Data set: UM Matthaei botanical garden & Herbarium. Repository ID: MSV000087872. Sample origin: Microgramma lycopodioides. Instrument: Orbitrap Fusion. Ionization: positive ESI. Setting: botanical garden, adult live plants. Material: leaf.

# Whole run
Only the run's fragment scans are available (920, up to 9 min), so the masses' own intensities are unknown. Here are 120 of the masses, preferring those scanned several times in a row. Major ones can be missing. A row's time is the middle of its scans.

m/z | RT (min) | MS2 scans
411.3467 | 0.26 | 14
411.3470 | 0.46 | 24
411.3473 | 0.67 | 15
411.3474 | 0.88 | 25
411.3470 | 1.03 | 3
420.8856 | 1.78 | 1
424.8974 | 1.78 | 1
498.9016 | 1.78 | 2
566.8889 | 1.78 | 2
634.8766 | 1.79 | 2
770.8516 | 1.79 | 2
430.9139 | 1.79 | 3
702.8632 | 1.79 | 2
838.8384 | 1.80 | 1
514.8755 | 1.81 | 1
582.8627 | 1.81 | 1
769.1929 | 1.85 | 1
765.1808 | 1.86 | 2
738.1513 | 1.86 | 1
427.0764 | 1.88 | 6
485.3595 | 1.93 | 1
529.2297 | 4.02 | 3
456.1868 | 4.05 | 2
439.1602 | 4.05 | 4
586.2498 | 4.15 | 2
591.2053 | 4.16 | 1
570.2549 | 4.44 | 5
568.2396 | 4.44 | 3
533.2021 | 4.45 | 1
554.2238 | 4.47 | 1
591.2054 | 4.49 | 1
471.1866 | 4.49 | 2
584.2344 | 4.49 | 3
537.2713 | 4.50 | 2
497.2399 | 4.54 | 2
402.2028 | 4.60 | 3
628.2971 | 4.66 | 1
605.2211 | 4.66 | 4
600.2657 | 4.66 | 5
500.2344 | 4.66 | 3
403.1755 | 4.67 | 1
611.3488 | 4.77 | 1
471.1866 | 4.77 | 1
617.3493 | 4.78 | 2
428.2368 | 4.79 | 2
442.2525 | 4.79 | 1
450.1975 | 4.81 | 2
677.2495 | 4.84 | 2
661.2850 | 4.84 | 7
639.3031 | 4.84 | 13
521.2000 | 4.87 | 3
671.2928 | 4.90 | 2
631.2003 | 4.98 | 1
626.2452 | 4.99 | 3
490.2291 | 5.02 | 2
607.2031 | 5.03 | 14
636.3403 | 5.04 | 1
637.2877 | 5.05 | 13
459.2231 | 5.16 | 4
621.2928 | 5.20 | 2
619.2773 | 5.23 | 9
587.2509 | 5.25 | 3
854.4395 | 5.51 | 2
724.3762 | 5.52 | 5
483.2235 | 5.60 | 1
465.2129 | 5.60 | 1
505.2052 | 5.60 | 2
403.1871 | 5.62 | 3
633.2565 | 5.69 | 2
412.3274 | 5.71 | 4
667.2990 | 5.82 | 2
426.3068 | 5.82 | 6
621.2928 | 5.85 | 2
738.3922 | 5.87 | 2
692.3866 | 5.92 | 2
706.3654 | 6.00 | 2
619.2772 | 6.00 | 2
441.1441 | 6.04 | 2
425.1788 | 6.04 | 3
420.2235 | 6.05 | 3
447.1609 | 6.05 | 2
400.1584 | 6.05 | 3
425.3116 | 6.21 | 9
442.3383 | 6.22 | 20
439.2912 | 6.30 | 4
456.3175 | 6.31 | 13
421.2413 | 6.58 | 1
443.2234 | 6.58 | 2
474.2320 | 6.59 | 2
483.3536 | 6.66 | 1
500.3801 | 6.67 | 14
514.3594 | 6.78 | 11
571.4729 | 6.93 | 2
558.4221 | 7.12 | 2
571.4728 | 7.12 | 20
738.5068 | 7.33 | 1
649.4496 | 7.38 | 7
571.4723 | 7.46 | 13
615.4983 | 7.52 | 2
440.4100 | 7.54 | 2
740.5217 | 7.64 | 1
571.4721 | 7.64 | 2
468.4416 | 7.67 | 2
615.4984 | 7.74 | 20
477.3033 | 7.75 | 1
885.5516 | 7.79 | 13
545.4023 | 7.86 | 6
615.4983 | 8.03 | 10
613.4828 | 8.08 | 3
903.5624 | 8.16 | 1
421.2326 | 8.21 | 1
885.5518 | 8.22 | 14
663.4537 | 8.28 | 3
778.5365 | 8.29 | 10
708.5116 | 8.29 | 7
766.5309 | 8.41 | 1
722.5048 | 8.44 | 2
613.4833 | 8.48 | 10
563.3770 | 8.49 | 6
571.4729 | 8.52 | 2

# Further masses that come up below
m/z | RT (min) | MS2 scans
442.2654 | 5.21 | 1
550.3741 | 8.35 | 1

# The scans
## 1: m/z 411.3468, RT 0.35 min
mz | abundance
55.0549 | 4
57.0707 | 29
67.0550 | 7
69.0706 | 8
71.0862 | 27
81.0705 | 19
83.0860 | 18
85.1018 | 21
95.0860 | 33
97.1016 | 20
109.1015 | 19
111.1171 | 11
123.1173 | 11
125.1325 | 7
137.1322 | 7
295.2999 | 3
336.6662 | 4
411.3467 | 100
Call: Likely formula C25H48O5 ([M+H-H2O]+, ion C25H47O4+).
Assigned peaks:
55.0549 = C4H7+
57.0707 = C4H9+
67.0550 = C5H7+
69.0706 = C5H9+
71.0862 = C5H11+
81.0705 = C6H9+
83.0860 = C6H11+
85.1018 = C6H13+
95.0860 = C7H11+
97.1016 = C7H13+
109.1015 = C8H13+
111.1171 = C8H15+
123.1173 = C9H15+
125.1325 = C9H17+
137.1322 = C10H17+
295.2999 = C20H39O+
411.3467 = C25H47O4+ (precursor)

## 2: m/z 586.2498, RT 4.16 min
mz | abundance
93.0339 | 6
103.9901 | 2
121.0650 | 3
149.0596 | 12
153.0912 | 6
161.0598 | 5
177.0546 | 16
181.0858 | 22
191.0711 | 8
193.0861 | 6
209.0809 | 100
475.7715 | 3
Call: [M+NH4]+ of C27H36O13; a weak lead is Citrusin B, COc1cc(C(O)C(CO)Oc2c(OC)cc(C=CCO)cc2OC)ccc1OC1OC(CO)C(O)C(O)C1O or something close to it.
Assigned peaks:
93.0339 = C6H5O+
149.0596 = C9H9O2+
153.0912 = C9H13O2+
161.0598 = C10H9O2+
177.0546 = C10H9O3+
181.0858 = C10H13O3+
191.0711 = C11H11O3+
193.0861 = C11H13O3+
209.0809 = C11H13O4+
Structure candidates for C27H36O13 [M+NH4]+, most likely first:
Citrusin B, COc1cc(C(O)C(CO)Oc2c(OC)cc(C=CCO)cc2OC)ccc1OC1OC(CO)C(O)C(O)C1O 0.30
Guaiacylglycerol beta-sinapyl ether 7-O-glucoside, COc1cc(C(OC2OC(CO)C(O)C(O)C2O)C(CO)Oc2c(OC)cc(C=CCO)cc2OC)ccc1O 0.11
COc1cc(C(O)C(CO)Oc2c(OC)cc(C=CCOC3OC(CO)C(O)C(O)C3O)cc2OC)ccc1O 0.03
something else 0.56

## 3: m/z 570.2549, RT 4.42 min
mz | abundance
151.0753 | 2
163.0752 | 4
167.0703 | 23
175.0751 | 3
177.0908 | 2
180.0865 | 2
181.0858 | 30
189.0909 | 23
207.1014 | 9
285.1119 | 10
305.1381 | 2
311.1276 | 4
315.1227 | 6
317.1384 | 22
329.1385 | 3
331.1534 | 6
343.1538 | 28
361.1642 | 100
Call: [M+NH4]+ of C27H36O12; a weak lead is COc1cc(C2Oc3c(OC)cc(CCCO)cc3C2COC2OC(CO)C(O)C(O)C2O)cc(OC)c1O or something close to it.
Assigned peaks:
163.0752 = C10H11O2+
167.0703 = C9H11O3+
181.0858 = C10H13O3+
189.0909 = C12H13O2+
207.1014 = C12H15O3+
285.1119 = C17H17O4+
315.1227 = C18H19O5+
317.1384 = C18H21O5+
331.1534 = C19H23O5+
343.1538 = C20H23O5+
361.1642 = C20H25O6+

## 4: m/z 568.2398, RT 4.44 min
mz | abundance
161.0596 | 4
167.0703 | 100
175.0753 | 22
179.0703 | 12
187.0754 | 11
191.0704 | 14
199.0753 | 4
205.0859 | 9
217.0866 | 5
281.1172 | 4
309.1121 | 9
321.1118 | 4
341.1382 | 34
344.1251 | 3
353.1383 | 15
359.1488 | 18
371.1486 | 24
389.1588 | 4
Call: [M+NH4]+ of C27H34O12; a weak lead is Scorzonoside, COc1cc(C2Oc3c(OC)cc(C=CCO)cc3C2CO)cc(OC)c1OC1OC(CO)C(O)C(O)C1O or something close to it. Class: 2-arylbenzofuran flavonoids.
Assigned peaks:
161.0596 = C10H9O2+
167.0703 = C9H11O3+
175.0753 = C11H11O2+
179.0703 = C10H11O3+
187.0754 = C12H11O2+
191.0704 = C11H11O3+
205.0859 = C12H13O3+
217.0866 = C13H13O3+
309.1121 = C19H17O4+
341.1382 = C20H21O5+
359.1488 = C20H23O6+
371.1486 = C21H23O6+
Structure candidates for C27H34O12 [M+NH4]+, most likely first:
Scorzonoside, COc1cc(C2Oc3c(OC)cc(C=CCO)cc3C2CO)cc(OC)c1OC1OC(CO)C(O)C(O)C1O 0.13
COc1cc(C2Oc3c(OC)cc(C=CCO)cc3C2COC2OC(CO)C(O)C(O)C2O)cc(OC)c1O 0.04
something else 0.83

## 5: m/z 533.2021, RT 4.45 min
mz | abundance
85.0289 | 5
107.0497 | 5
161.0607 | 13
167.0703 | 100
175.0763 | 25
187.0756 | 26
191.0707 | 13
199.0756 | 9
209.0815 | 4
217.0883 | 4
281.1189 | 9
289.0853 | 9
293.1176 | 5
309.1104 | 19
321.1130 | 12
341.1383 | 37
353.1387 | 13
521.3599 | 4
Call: Comes out with scan 4, and together they fit one molecule, C27H34O12, as [M+NH4]+ there and [M+H-H2O]+ here. Going by this scan only: [M+H-H2O]+ of C27H34O12; a weak lead is COc1cc(C2Oc3c(OC)cc(C=CCO)cc3C2COC2OC(CO)C(O)C(O)C2O)cc(OC)c1O or something close to it.
Assigned peaks:
85.0289 = C4H5O2+
107.0497 = C7H7O+
161.0607 = C10H9O2+
167.0703 = C9H11O3+
175.0763 = C11H11O2+
187.0756 = C12H11O2+
191.0707 = C11H11O3+
199.0756 = C13H11O2+
209.0815 = C11H13O4+
281.1189 = C18H17O3+
289.0853 = C19H13O3+
293.1176 = C19H17O3+
321.1130 = C20H17O4+
341.1383 = C20H21O5+
353.1387 = C21H21O5+

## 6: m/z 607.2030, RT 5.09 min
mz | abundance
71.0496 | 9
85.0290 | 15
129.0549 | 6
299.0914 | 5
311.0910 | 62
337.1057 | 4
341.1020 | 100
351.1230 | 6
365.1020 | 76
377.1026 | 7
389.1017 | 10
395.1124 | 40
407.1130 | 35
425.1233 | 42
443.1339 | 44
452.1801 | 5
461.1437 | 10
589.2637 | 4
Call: Neutral formula C29H34O14 ([M+H]+); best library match embinin, SMILES COc1ccc(-c2cc(=O)c3c(O)c(C4OC(CO)C(O)C(O)C4OC4OC(C)C(O)C(O)C4O)c(OC)cc3o2)cc1. No standard was run, so an isomer is possible.
Assigned peaks:
71.0496 = C4H7O+
85.0290 = C4H5O2+
129.0549 = C6H9O3+
299.0914 = C17H15O5+
311.0910 = C18H15O5+
337.1057 = C20H17O5+
341.1020 = C19H17O6+
351.1230 = C21H19O5+
365.1020 = C21H17O6+
395.1124 = C22H19O7+
425.1233 = C23H21O8+
443.1339 = C23H23O9+

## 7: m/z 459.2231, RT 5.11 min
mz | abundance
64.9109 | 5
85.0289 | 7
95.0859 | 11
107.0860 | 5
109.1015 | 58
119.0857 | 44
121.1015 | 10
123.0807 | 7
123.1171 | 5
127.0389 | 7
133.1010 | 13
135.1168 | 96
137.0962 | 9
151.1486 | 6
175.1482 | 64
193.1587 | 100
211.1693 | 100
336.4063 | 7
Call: [M+H]+ of C22H34O10; a weak lead is CC1=CC(=O)CC(C)(C)C1CCC(C)OC1OC(COC(=O)CC(=O)O)C(O)C(O)C1O or something close to it.
Assigned peaks:
85.0289 = C4H5O2+
95.0859 = C7H11+
107.0860 = C8H11+
109.1015 = C8H13+
119.0857 = C9H11+
121.1015 = C9H13+
123.0807 = C8H11O+
123.1171 = C9H15+
127.0389 = C6H7O3+
133.1010 = C10H13+
135.1168 = C10H15+
137.0962 = C9H13O+
151.1486 = C11H19+
175.1482 = C13H19+
193.1587 = C13H21O+
211.1693 = C13H23O2+

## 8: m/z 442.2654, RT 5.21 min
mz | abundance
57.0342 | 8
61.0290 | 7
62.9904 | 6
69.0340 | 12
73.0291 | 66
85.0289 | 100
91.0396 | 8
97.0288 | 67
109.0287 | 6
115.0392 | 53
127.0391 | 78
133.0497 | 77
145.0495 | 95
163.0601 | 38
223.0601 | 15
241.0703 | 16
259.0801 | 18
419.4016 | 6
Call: C19H36O10, seen as [M+NH4]+. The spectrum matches 2-octoxy-6-[[(2S,3R,4S,5R)-3,4,5-trihydroxyoxan-2-yl]oxymethyl]oxane-3,4,5-triol, OC1C(O)COC(OCC2OC(OCCCCCCCC)C(O)C(O)C2O)C1O (MSI level 2). A positional isomer or stereoisomer could give the same spectrum.
Assigned peaks:
57.0342 = C3H5O+
61.0290 = C2H5O2+
69.0340 = C4H5O+
73.0291 = C3H5O2+
85.0289 = C4H5O2+
91.0396 = C3H7O3+
97.0288 = C5H5O2+
109.0287 = C6H5O2+
115.0392 = C5H7O3+
127.0391 = C6H7O3+
133.0497 = C5H9O4+
145.0495 = C6H9O4+
163.0601 = C6H11O5+
223.0601 = C11H11O5+
241.0703 = C11H13O6+

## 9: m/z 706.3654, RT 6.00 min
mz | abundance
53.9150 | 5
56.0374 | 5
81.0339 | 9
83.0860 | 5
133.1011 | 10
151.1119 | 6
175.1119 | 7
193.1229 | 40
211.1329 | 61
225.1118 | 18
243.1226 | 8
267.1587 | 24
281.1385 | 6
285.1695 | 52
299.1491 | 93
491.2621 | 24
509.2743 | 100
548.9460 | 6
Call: Tentatively the lipid MGDG 24:5;O5 (C33H52O15, [M+NH4]+).
Assigned peaks:
81.0339 = C5H5O+
83.0860 = C6H11+
133.1011 = C10H13+
151.1119 = C10H15O+
175.1119 = C12H15O+
193.1229 = C12H17O2+
211.1329 = C12H19O3+
225.1118 = C12H17O4+
243.1226 = C12H19O5+
267.1587 = C15H23O4+
281.1385 = C15H21O5+
285.1695 = C15H25O5+
299.1491 = C15H23O6+
509.2743 = C27H41O9+

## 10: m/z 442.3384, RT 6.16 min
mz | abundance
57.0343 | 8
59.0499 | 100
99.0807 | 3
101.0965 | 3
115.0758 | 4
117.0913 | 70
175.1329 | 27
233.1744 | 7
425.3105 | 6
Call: Likely PPG (7), CC(O)COC(C)COC(C)COC(C)COC(C)COC(C)COC(C)CO (C21H44O8, [M+NH4]+).
Assigned peaks:
57.0343 = C3H5O+
59.0499 = C3H7O+
117.0913 = C6H13O2+
175.1329 = C9H19O3+
233.1744 = C12H25O4+
425.3105 = C21H45O8+
Structure candidates for C21H44O8 [M+NH4]+, most likely first:
PPG (7), CC(O)COC(C)COC(C)COC(C)COC(C)COC(C)COC(C)CO 0.86
CC(O)COCC(C)OCC(C)OCC(C)OCC(C)OCC(C)OCC(C)O 0.03
something else 0.11

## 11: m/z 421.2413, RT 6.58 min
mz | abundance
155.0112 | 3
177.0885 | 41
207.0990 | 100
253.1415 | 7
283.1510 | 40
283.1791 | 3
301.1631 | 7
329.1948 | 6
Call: Likely COCOCN(COC)c1nc(N(COC)COC)nc(N(COC)COC)n1 (C16H32N6O7, [M+H]+).
Assigned peaks:
177.0885 = C7H9N6+
207.0990 = C8H11N6O+
283.1510 = C10H23N2O7+
301.1631 = C11H21N6O4+
Structure candidates for C16H32N6O7 [M+H]+, most likely first:
COCOCN(COC)c1nc(N(COC)COC)nc(N(COC)COC)n1 0.75
something else 0.25

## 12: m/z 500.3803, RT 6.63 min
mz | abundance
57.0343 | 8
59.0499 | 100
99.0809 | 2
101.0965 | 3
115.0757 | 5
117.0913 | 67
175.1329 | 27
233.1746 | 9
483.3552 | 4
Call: Likely PPG (8), CC(O)COC(C)COC(C)COC(C)COC(C)COC(C)COC(C)COC(C)CO (C24H50O9, [M+NH4]+).
Assigned peaks:
57.0343 = C3H5O+
59.0499 = C3H7O+
115.0757 = C6H11O2+
117.0913 = C6H13O2+
175.1329 = C9H19O3+
233.1746 = C12H25O4+
Structure candidates for C24H50O9 [M+NH4]+, most likely first:
PPG (8), CC(O)COC(C)COC(C)COC(C)COC(C)COC(C)COC(C)COC(C)CO 0.72
CC(O)COC(C)COC(C)COC(C)COCC(C)OCC(C)OCC(C)OCC(C)O 0.06
something else 0.22

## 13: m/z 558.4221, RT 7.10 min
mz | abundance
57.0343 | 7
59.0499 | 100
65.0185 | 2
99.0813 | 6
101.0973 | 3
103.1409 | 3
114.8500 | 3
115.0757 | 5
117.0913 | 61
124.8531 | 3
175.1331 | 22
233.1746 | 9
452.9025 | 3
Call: C27H56O10, seen as [M+NH4]+; assigned to PPG (9), CC(O)COC(C)COC(C)COC(C)COC(C)COC(C)COC(C)COC(C)COC(C)CO.
Assigned peaks:
57.0343 = C3H5O+
59.0499 = C3H7O+
99.0813 = C6H11O+
115.0757 = C6H11O2+
117.0913 = C6H13O2+
175.1331 = C9H19O3+
233.1746 = C12H25O4+
Structure candidates for C27H56O10 [M+NH4]+, most likely first:
PPG (9), CC(O)COC(C)COC(C)COC(C)COC(C)COC(C)COC(C)COC(C)COC(C)CO 0.96
something else 0.04

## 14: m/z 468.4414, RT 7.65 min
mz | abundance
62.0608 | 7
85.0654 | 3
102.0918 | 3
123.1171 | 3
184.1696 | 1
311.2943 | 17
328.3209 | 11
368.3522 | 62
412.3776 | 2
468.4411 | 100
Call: Likely CCCCCCCCCCCCCCCCCC(=O)OCCN1C(C)(C)CC(O)CC1(C)C or a close isomer (C29H57NO3, [M+H]+).
Assigned peaks:
62.0608 = C2H8NO+
85.0654 = C5H9O+
102.0918 = C5H12NO+
123.1171 = C9H15+
311.2943 = C20H39O2+
328.3209 = C20H42NO2+
368.3522 = C23H46NO2+
468.4411 = C29H58NO3+ (precursor)

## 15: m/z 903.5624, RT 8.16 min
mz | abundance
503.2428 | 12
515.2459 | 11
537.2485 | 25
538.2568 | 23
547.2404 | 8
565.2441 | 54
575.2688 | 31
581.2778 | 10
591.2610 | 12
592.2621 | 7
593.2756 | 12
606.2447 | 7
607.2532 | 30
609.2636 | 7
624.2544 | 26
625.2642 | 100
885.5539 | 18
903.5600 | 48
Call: [M+H]+ of C55H74N4O7; a weak lead is C=Cc1c(C)c2cc3nc(c4c5nc(cc6[nH]c(cc1[nH]2)c(C)c6CC)C(C)=C5C(=O)OC4(O)C(=O)OC)C(CCC(=O)OCC=C(C)CCCC(C)CCCC(C)CCCC(C)C)C3C or something close to it.
Assigned peaks:
537.2485 = C32H33N4O4+
565.2441 = C33H33N4O5+
575.2688 = C35H35N4O4+
581.2778 = C34H37N4O5+
591.2610 = C35H35N4O5+
593.2756 = C35H37N4O5+
607.2532 = C35H35N4O6+
625.2642 = C35H37N4O7+
885.5539 = C55H73N4O6+
903.5600 = C55H75N4O7+ (precursor)

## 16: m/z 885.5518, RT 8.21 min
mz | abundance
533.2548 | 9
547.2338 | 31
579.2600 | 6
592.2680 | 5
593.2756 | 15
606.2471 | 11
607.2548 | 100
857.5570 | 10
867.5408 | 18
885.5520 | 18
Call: Appears at about the same time as scan 15, and together they fit one molecule, C55H74N4O7, as [M+H]+ there and [M+H-H2O]+ here. From this scan alone: [M+H]+ of C55H72N4O6; a weak lead is Pheophytin-b, C=Cc1c(C)c2cc3nc(c4c5[nH]c(cc6nc(cc1[nH]2)C(C=O)=C6CC)c(C)c5C(=O)C4C(=O)OC)C(CCC(=O)OCC=C(C)CCCC(C)CCCC(C)CCCC(C)C)C3C or something close to it. This scan alone may not settle the call.
Assigned peaks:
533.2548 = C33H33N4O3+
547.2338 = C33H31N4O4+
579.2600 = C34H35N4O5+
592.2680 = C37H38NO6+
593.2756 = C35H37N4O5+
606.2471 = C35H34N4O6+•
607.2548 = C35H35N4O6+
857.5570 = C54H73N4O5+
867.5408 = C55H71N4O5+
885.5520 = C55H73N4O6+ (precursor)

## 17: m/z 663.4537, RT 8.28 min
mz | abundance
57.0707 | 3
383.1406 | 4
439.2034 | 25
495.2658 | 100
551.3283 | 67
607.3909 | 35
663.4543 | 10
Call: [M+H]+ of Tris(2,4-di-tert-butylphenyl)phosphate (C42H63O4P); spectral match. CC(C)(C)c1ccc(OP(=O)(Oc2ccc(C(C)(C)C)cc2C(C)(C)C)Oc2ccc(C(C)(C)C)cc2C(C)(C)C)c(C(C)(C)C)c1.
Assigned peaks:
383.1406 = C22H24O4P+
439.2034 = C26H32O4P+
495.2658 = C30H40O4P+
551.3283 = C34H48O4P+
607.3909 = C38H56O4P+
663.4543 = C42H64O4P+ (precursor)

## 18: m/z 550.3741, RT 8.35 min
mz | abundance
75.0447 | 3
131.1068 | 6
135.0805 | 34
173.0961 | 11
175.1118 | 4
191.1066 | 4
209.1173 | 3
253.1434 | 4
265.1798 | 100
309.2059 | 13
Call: Tentatively CCCCOCCOCC(O)COc1ccc(C(C)(C)c2ccc(OCC(O)COCCCC)cc2)cc1 (C31H48O7, [M+NH4]+). Class: Benzene and substituted derivatives.
Assigned peaks:
131.1068 = C7H15O2+
135.0805 = C9H11O+
173.0961 = C12H13O+
265.1798 = C16H25O3+
309.2059 = C18H29O4+
Structure candidates for C31H48O7 [M+NH4]+, most likely first:
CCCCOCCOCC(O)COc1ccc(C(C)(C)c2ccc(OCC(O)COCCCC)cc2)cc1 0.65
CC(C)COCCOCC(O)COc1ccc(C(C)(C)c2ccc(OCC(O)COCC(C)C)cc2)cc1 (in silico) 0.03
something else 0.32

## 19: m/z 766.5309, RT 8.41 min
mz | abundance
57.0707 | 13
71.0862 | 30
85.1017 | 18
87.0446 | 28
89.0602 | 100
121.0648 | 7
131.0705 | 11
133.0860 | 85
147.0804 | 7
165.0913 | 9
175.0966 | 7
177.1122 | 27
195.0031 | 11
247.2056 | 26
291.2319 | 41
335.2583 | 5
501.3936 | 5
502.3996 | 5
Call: [M+NH4]+ of C39H72O13; a weak lead is CCCCCCCCCc1ccc(OCCOCCOCCOCCOCCOCCOCCOCCOCCOCCOCCOCCO)cc1 or something close to it.
Assigned peaks:
57.0707 = C4H9+
71.0862 = C5H11+
85.1017 = C6H13+
87.0446 = C4H7O2+
89.0602 = C4H9O2+
121.0648 = C8H9O+
131.0705 = C6H11O3+
133.0860 = C6H13O3+
147.0804 = C10H11O+
165.0913 = C10H13O2+
175.0966 = C8H15O4+
177.1122 = C8H17O4+
247.2056 = C17H27O+
291.2319 = C19H31O2+
335.2583 = C21H35O3+
Structure candidates for C39H72O13 [M+NH4]+, most likely first:
CCCCCCCCCc1ccc(OCCOCCOCCOCCOCCOCCOCCOCCOCCOCCOCCOCCO)cc1 0.33
CCCCCCC(C)(C)c1ccc(OCCOCCOCCOCCOCCOCCOCCOCCOCCOCCOCCOCCO)cc1 0.04
something else 0.63

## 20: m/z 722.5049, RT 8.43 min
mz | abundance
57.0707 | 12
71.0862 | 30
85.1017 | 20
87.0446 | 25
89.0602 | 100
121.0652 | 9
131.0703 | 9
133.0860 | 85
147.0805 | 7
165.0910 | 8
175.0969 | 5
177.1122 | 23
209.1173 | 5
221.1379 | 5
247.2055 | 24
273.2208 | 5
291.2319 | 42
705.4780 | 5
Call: [M+NH4]+ of C37H68O12; a weak lead is CCCCCCCCCc1ccc(OCCOCCOCCOCCOCCOCCOCCOCCOCCOCCOCCO)cc1 or something close to it. Class: Phenol ethers.
Assigned peaks:
57.0707 = C4H9+
71.0862 = C5H11+
85.1017 = C6H13+
87.0446 = C4H7O2+
89.0602 = C4H9O2+
121.0652 = C8H9O+
131.0703 = C6H11O3+
133.0860 = C6H13O3+
147.0805 = C10H11O+
165.0910 = C10H13O2+
175.0969 = C8H15O4+
177.1122 = C8H17O4+
209.1173 = C12H17O3+
221.1379 = C10H21O5+
247.2055 = C17H27O+
273.2208 = C19H29O+
291.2319 = C19H31O2+
705.4780 = C37H69O12+
Structure candidates for C37H68O12 [M+NH4]+, most likely first:
CCCCCCCCCc1ccc(OCCOCCOCCOCCOCCOCCOCCOCCOCCOCCOCCO)cc1 0.37
CCCCCCC(C)(C)c1ccc(OCCOCCOCCOCCOCCOCCOCCOCCOCCOCCOCCO)cc1 0.11
CCC(C)CCC(CC)c1ccc(OCCOCCOCCOCCOCCOCCOCCOCCOCCOCCOCCO)cc1 0.06
something else 0.46

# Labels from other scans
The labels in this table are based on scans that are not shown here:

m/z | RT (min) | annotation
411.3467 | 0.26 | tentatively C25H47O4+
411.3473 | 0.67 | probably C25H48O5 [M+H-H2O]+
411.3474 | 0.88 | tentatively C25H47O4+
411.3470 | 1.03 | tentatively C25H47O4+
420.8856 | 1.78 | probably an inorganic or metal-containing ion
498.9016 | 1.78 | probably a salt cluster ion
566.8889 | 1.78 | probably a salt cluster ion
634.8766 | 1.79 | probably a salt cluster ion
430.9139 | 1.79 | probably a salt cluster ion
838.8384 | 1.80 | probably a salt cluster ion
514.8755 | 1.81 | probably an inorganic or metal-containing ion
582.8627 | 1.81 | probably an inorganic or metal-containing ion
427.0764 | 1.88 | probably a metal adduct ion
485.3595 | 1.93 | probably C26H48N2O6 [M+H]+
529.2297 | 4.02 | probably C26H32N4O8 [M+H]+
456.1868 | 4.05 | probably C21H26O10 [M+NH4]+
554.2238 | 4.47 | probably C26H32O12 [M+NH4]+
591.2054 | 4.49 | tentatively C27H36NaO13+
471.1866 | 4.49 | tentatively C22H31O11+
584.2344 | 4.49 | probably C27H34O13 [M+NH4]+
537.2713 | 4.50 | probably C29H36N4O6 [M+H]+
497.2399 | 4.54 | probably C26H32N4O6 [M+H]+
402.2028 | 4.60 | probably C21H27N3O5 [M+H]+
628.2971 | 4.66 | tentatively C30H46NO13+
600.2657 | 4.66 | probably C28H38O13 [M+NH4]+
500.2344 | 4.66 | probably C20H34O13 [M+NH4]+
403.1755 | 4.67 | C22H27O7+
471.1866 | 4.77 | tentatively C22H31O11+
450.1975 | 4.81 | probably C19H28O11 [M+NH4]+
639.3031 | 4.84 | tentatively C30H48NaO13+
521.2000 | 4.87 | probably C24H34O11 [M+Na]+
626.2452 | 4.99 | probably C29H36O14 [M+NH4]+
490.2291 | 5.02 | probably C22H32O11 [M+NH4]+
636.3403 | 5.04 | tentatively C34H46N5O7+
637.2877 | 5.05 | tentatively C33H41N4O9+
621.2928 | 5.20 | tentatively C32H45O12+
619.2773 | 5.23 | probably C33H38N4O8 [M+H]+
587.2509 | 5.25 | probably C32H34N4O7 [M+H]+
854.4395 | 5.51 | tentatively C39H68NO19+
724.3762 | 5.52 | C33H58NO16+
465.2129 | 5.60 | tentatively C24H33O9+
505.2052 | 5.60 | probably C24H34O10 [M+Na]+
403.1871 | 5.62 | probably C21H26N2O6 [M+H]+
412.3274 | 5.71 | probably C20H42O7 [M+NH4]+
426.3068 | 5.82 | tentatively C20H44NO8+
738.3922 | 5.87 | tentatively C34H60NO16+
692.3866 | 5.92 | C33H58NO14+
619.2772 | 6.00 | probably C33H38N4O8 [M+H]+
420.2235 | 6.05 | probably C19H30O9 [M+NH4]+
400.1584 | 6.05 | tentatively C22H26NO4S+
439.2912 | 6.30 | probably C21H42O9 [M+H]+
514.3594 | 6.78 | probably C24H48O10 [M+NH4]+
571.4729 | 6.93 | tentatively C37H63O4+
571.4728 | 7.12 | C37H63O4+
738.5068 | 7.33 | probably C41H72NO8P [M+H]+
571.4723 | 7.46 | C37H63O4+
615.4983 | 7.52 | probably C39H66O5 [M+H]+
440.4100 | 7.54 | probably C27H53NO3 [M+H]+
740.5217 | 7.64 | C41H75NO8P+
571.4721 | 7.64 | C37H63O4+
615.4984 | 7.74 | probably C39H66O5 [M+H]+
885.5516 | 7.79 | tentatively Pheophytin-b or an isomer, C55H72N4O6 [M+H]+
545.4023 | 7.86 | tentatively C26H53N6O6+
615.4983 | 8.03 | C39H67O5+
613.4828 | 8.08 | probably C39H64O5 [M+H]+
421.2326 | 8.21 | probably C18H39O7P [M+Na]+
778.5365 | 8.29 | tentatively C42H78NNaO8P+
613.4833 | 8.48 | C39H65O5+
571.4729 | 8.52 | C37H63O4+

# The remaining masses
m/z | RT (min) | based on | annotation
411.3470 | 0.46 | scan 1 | probably C25H48O5 [M+H-H2O]+
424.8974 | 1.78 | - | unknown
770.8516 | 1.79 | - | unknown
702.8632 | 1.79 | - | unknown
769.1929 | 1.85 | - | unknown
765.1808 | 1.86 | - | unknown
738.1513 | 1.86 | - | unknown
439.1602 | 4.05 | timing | probably [M+H]+ of the molecule that gives 456.1868 (C21H26O10)
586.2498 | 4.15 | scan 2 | tentatively Citrusin B or an isomer, C27H36O13 [M+NH4]+
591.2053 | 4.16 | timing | probably [M+Na]+ of the molecule that gives 586.2498 (tentatively Citrusin B or an isomer)
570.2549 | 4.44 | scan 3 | tentatively COc1cc(C2Oc3c(OC)cc(CCCO)cc3C2COC2OC(CO)C(O)C(O)C2O)cc(OC)c1O or an isomer, C27H36O12 [M+NH4]+
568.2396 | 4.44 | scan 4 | tentatively Scorzonoside or an isomer, C27H34O12 [M+NH4]+
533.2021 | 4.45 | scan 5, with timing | tentatively COc1cc(C2Oc3c(OC)cc(C=CCO)cc3C2COC2OC(CO)C(O)C(O)C2O)cc(OC)c1O or an isomer, C27H34O12 [M+H-H2O]+, though it may just be [M+H-H2O]+ of the molecule that gives 568.2396 (tentatively Scorzonoside or an isomer)
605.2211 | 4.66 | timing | probably [M+Na]+ of the molecule that gives 600.2657 (C28H38O13)
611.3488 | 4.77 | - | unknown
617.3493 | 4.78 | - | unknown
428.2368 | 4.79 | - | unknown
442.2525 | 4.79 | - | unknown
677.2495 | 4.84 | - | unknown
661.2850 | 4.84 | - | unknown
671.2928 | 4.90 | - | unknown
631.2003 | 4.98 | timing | probably [M+Na]+ of the molecule that gives 626.2452 (C29H36O14)
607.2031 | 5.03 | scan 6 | putatively embinin or an isomer, C29H34O14 [M+H]+
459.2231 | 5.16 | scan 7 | tentatively CC1=CC(=O)CC(C)(C)C1CCC(C)OC1OC(COC(=O)CC(=O)O)C(O)C(O)C1O or an isomer, C22H34O10 [M+H]+
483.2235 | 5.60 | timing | probably [M+H]+ of the molecule that gives 505.2052 (C24H34O10)
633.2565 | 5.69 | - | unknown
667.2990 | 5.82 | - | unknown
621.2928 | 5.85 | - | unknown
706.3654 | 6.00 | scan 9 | tentatively MGDG 24:5;O5, C33H52O15 [M+NH4]+
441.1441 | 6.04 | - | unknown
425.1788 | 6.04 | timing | probably [M+Na]+ of the molecule that gives 420.2235 (C19H30O9)
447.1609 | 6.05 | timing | probably [M+2Na-H]+ of the molecule that gives 420.2235 (C19H30O9)
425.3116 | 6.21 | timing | probably [M+H]+ of the molecule that gives 442.3383 (likely PPG (7)), usually a lab contaminant
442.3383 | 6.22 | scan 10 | likely PPG (7), C21H44O8 [M+NH4]+, usually a lab contaminant
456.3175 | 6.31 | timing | probably [M+NH4]+ of the molecule that gives 439.2912 (C21H42O9)
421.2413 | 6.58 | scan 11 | likely COCOCN(COC)c1nc(N(COC)COC)nc(N(COC)COC)n1, C16H32N6O7 [M+H]+, usually a lab contaminant
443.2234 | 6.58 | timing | probably [M+Na]+ of the molecule that gives 421.2413 (likely COCOCN(COC)c1nc(N(COC)COC)nc(N(COC)COC)n1), usually a lab contaminant
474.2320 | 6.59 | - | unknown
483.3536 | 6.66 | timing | probably [M+H]+ of the molecule that gives 500.3801 (likely PPG (8)), usually a lab contaminant
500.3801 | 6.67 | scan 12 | likely PPG (8), C24H50O9 [M+NH4]+, usually a lab contaminant
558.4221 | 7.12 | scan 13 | PPG (9), C27H56O10 [M+NH4]+, usually a lab contaminant
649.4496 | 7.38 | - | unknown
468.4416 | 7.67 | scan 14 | likely CCCCCCCCCCCCCCCCCC(=O)OCCN1C(C)(C)CC(O)CC1(C)C or an isomer, C29H57NO3 [M+H]+, usually a lab contaminant
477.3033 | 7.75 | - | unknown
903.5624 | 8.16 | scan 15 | tentatively C=Cc1c(C)c2cc3nc(c4c5nc(cc6[nH]c(cc1[nH]2)c(C)c6CC)C(C)=C5C(=O)OC4(O)C(=O)OC)C(CCC(=O)OCC=C(C)CCCC(C)CCCC(C)CCCC(C)C)C3C or an isomer, C55H74N4O7 [M+H]+
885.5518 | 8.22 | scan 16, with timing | tentatively Pheophytin-b or an isomer, C55H72N4O6 [M+H]+, though it may just be [M+H-H2O]+ of the molecule that gives 903.5624 (C55H74N4O7)
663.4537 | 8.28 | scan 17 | putatively Tris(2,4-di-tert-butylphenyl)phosphate, C42H63O4P [M+H]+, usually a lab contaminant
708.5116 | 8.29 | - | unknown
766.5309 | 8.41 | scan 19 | tentatively CCCCCCCCCc1ccc(OCCOCCOCCOCCOCCOCCOCCOCCOCCOCCOCCOCCO)cc1 or an isomer, C39H72O13 [M+NH4]+, usually a lab contaminant
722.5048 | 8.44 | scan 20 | tentatively CCCCCCCCCc1ccc(OCCOCCOCCOCCOCCOCCOCCOCCOCCOCCOCCO)cc1 or an isomer, C37H68O12 [M+NH4]+, usually a lab contaminant
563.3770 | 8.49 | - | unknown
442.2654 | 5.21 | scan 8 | putatively 2-octoxy-6-[[(2S,3R,4S,5R)-3,4,5-trihydroxyoxan-2-yl]oxymethyl]oxane-3,4,5-triol or an isomer, C19H36O10 [M+NH4]+
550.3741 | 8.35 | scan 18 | tentatively CCCCOCCOCC(O)COc1ccc(C(C)(C)c2ccc(OCC(O)COCCCC)cc2)cc1, C31H48O7 [M+NH4]+, usually a lab contaminant

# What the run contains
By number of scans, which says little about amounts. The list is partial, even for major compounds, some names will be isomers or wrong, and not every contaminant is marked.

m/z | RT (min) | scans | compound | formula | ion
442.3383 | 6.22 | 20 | likely PPG (7), usually a lab contaminant | C21H44O8 | [M+NH4]+
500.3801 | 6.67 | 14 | likely PPG (8), usually a lab contaminant | C24H50O9 | [M+NH4]+
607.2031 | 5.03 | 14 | putatively embinin or an isomer | C29H34O14 | [M+H]+
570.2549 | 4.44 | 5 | tentatively COc1cc(C2Oc3c(OC)cc(CCCO)cc3C2COC2OC(CO)C(O)C(O)C2O)cc(OC)c1O or an isomer | C27H36O12 | [M+NH4]+
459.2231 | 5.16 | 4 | tentatively CC1=CC(=O)CC(C)(C)C1CCC(C)OC1OC(COC(=O)CC(=O)O)C(O)C(O)C1O or an isomer | C22H34O10 | [M+H]+
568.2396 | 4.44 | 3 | tentatively Scorzonoside or an isomer | C27H34O12 | [M+NH4]+
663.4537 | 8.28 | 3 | putatively Tris(2,4-di-tert-butylphenyl)phosphate, usually a lab contaminant | C42H63O4P | [M+H]+
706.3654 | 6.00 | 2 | tentatively MGDG 24:5;O5 | C33H52O15 | [M+NH4]+
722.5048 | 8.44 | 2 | tentatively CCCCCCCCCc1ccc(OCCOCCOCCOCCOCCOCCOCCOCCOCCOCCOCCO)cc1 or an isomer, usually a lab contaminant | C37H68O12 | [M+NH4]+
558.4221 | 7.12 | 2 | PPG (9), usually a lab contaminant | C27H56O10 | [M+NH4]+
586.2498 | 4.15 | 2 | tentatively Citrusin B or an isomer | C27H36O13 | [M+NH4]+
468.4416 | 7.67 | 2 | likely CCCCCCCCCCCCCCCCCC(=O)OCCN1C(C)(C)CC(O)CC1(C)C or an isomer, usually a lab contaminant | C29H57NO3 | [M+H]+
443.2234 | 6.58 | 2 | likely COCOCN(COC)c1nc(N(COC)COC)nc(N(COC)COC)n1, usually a lab contaminant | C16H32N6O7 | probably [M+Na]+
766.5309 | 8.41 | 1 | tentatively CCCCCCCCCc1ccc(OCCOCCOCCOCCOCCOCCOCCOCCOCCOCCOCCOCCO)cc1 or an isomer, usually a lab contaminant | C39H72O13 | [M+NH4]+
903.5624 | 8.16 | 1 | tentatively C=Cc1c(C)c2cc3nc(c4c5nc(cc6[nH]c(cc1[nH]2)c(C)c6CC)C(C)=C5C(=O)OC4(O)C(=O)OC)C(CCC(=O)OCC=C(C)CCCC(C)CCCC(C)CCCC(C)C)C3C or an isomer | C55H74N4O7 | [M+H]+
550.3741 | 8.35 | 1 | tentatively CCCCOCCOCC(O)COc1ccc(C(C)(C)c2ccc(OCC(O)COCCCC)cc2)cc1, usually a lab contaminant | C31H48O7 | [M+NH4]+
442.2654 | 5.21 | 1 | putatively 2-octoxy-6-[[(2S,3R,4S,5R)-3,4,5-trihydroxyoxan-2-yl]oxymethyl]oxane-3,4,5-triol or an isomer | C19H36O10 | [M+NH4]+